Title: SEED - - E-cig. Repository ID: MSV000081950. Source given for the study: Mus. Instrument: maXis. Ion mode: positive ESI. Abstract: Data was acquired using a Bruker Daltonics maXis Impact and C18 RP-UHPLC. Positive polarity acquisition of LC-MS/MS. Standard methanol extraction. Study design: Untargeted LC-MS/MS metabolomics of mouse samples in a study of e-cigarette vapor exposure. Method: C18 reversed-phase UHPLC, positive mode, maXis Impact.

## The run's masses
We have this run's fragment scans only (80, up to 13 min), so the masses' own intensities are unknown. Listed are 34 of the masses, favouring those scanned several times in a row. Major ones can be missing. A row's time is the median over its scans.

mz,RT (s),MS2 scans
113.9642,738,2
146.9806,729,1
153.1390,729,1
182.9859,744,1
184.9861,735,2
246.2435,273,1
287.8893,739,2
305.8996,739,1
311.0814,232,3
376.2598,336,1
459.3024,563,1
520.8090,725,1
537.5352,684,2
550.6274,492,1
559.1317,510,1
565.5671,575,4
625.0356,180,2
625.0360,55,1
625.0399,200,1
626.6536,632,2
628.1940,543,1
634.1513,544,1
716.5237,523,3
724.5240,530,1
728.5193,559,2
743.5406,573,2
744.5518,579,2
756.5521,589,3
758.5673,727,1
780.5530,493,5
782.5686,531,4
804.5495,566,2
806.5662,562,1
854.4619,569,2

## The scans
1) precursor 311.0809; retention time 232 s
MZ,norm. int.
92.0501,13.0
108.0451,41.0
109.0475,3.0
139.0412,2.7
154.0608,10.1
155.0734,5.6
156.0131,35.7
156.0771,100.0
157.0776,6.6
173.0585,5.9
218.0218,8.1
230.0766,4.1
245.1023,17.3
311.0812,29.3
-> [M+H]+ of Sulfadimethoxine (C12H14N4O4S); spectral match. COc1cc(NS(=O)(=O)c2ccc(N)cc2)nc(OC)n1 The isomer Sulfadoxine (COc1ncnc(NS(=O)(=O)c2ccc(N)cc2)c1OC) fits about as well.
Peaks: 92.0501 C6H6N+; 108.0451 C6H6NO+; 154.0608 C6H8N3O2+; 218.0218 C6H8N3O4S+ loss of C6H7N; 245.1023 C12H13N4O2+ loss of H2O2S; 311.0812 C12H15N4O4S+ (precursor)

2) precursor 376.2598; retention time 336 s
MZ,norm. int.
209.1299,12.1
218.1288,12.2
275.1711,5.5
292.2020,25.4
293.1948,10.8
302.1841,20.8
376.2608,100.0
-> Tentatively CC(C)(C)C(=O)Nc1cc(NC(=O)C(C)(C)C)cc(NC(=O)C(C)(C)C)c1 (C21H33N3O3, [M+H]+). Confidence 0.64.
Peaks: 218.1288 C12H16N3O+; 302.1841 C17H24N3O2+ loss of C4H10O; 376.2608 C21H34N3O3+ (precursor)
Candidates for C21H33N3O3 [M+H]+, with the chance of each: CC(C)(C)C(=O)Nc1cc(NC(=O)C(C)(C)C)cc(NC(=O)C(C)(C)C)c1 64%; N-[3,5-bis(2-methylbutanoylamino)phenyl]-2-methylbutanamide, CCC(C)C(=O)Nc1cc(NC(=O)C(C)CC)cc(NC(=O)C(C)CC)c1 4%; none of these 32%

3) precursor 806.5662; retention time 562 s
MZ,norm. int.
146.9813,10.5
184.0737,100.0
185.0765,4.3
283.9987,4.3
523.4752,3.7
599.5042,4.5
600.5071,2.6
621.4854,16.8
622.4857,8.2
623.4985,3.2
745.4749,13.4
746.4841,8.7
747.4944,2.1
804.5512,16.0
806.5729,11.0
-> Ion C46H81NO8P+, likely [M+H]+ of C46H80NO8P; structure open. Confidence 0.94. Class: Glycerophospholipids.
Peaks: 599.5042 C39H67O4+; 806.5729 C46H81NO8P+ (precursor)

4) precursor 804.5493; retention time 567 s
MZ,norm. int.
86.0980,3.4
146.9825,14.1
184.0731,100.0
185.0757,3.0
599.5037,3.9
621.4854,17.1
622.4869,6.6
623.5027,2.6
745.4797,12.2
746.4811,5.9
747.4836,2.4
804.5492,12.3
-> [M+H]+ of PC 38:7, C46H78NO8P. Confidence 0.94.
Peaks: 146.9825 C4H4O4P+; 184.0731 C5H15NO4P+; 745.4797 C43H70O8P+ loss of C3H9N; 804.5492 C46H79NO8P+ (precursor)

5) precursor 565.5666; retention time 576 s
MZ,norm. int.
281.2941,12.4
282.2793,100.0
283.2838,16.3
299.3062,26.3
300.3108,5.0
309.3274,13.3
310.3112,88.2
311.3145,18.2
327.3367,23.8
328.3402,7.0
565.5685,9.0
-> Likely N-[2-(hexadecanoylamino)ethyl]octadecanamide, CCCCCCCCCCCCCCCCCC(=O)NCCNC(=O)CCCCCCCCCCCCCCC or a close isomer (C36H72N2O2, [M+H]+). Confidence 0.73.
Peaks: 281.2941 C18H37N2+; 282.2793 C18H36NO+; 299.3062 C18H39N2O+; 309.3274 C20H41N2+; 310.3112 C20H40NO+; 327.3367 C20H43N2O+; 565.5685 C36H73N2O2+ (precursor)

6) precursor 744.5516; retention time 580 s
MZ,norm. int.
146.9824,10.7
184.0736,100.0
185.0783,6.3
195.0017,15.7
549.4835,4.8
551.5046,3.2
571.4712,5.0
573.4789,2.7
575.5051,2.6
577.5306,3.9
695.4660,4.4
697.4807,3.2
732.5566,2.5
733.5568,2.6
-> Ion C41H79NO8P+, likely [M+H]+ of C41H78NO8P; structure open. Confidence 0.99. Class: Glycerophospholipids.
Peaks: 146.9824 C4H4O4P+; 549.4835 C35H65O4+

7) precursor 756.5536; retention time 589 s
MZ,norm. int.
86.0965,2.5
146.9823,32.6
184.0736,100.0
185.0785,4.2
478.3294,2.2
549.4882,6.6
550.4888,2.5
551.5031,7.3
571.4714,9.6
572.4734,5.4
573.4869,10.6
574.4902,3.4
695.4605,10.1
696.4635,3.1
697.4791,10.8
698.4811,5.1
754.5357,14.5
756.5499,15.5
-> Ion C42H79NO8P+, likely [M+H]+ of C42H78NO8P; structure open. Confidence 0.87. Class: Glycerophospholipids.
Peaks: 146.9823 C4H4O4P+; 549.4882 C35H65O4+; 551.5031 C35H67O4+; 571.4714 C37H63O4+; 572.4734 C33H67NO4P+; 573.4869 C37H65O4+; 697.4791 C39H70O8P+ loss of C3H9N; 756.5499 C42H79NO8P+ (precursor)

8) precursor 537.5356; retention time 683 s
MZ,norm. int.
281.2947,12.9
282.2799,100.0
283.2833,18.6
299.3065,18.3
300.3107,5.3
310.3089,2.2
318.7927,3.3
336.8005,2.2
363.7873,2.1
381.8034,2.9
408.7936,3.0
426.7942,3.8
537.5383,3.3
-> [M+H]+ of C34H68N2O2; a weak lead is N-[2-(hexadecanoylamino)ethyl]hexadecanamide, CCCCCCCCCCCCCCCC(=O)NCCNC(=O)CCCCCCCCCCCCCCC or something close to it. Confidence 0.67. Class: Fatty Acyls.
Peaks: 281.2947 C18H37N2+; 282.2799 C18H36NO+; 299.3065 C18H39N2O+; 537.5383 C34H69N2O2+ (precursor)

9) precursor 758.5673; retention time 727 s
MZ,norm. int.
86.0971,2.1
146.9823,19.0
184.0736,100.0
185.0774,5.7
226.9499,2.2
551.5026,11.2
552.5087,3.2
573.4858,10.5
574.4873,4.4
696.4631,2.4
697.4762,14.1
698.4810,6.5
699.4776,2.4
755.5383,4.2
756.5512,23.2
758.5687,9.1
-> Ion C42H81NO8P+, likely [M+H]+ of C42H80NO8P; structure open. Confidence 0.95. Class: Glycerophospholipids.
Peaks: 146.9823 C4H4O4P+; 551.5026 C35H67O4+; 573.4858 C37H65O4+; 758.5687 C42H81NO8P+ (precursor)

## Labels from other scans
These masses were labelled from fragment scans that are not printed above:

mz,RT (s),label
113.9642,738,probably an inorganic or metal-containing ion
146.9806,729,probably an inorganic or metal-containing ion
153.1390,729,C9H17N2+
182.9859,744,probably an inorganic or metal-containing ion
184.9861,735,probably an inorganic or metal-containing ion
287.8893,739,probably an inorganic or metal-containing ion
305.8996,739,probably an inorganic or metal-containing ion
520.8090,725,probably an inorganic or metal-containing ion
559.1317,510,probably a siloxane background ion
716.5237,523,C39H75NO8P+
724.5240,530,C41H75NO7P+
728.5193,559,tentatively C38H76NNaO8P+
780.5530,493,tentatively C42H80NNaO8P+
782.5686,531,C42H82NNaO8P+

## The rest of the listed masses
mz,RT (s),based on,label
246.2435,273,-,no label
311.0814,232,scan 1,"putatively Sulfadimethoxine or an isomer, C12H14N4O4S [M+H]+, often an added standard"
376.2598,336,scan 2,"tentatively CC(C)(C)C(=O)Nc1cc(NC(=O)C(C)(C)C)cc(NC(=O)C(C)(C)C)c1, C21H33N3O3 [M+H]+, usually a lab contaminant"
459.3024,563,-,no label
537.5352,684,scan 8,"tentatively N-[2-(hexadecanoylamino)ethyl]hexadecanamide or an isomer, C34H68N2O2 [M+H]+, usually a lab contaminant"
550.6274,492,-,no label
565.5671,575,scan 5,"likely N-[2-(hexadecanoylamino)ethyl]octadecanamide or an isomer, C36H72N2O2 [M+H]+, usually a lab contaminant"
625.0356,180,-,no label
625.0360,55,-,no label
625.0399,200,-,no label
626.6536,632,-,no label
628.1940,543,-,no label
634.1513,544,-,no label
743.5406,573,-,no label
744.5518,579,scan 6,probably C41H78NO8P [M+H]+
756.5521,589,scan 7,probably C42H78NO8P [M+H]+
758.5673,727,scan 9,probably C42H80NO8P [M+H]+
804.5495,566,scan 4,"PC 38:7, C46H78NO8P [M+H]+"
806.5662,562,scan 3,probably C46H80NO8P [M+H]+
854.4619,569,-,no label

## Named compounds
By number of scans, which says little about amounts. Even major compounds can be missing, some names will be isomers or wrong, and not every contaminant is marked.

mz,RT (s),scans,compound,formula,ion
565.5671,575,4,"likely N-[2-(hexadecanoylamino)ethyl]octadecanamide or an isomer, usually a lab contaminant",C36H72N2O2,[M+H]+
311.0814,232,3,"putatively Sulfadimethoxine or an isomer, often an added standard",C12H14N4O4S,[M+H]+
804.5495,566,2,PC 38:7,C46H78NO8P,[M+H]+
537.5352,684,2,"tentatively N-[2-(hexadecanoylamino)ethyl]hexadecanamide or an isomer, usually a lab contaminant",C34H68N2O2,[M+H]+
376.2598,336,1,"tentatively CC(C)(C)C(=O)Nc1cc(NC(=O)C(C)(C)C)cc(NC(=O)C(C)(C)C)c1, usually a lab contaminant",C21H33N3O3,[M+H]+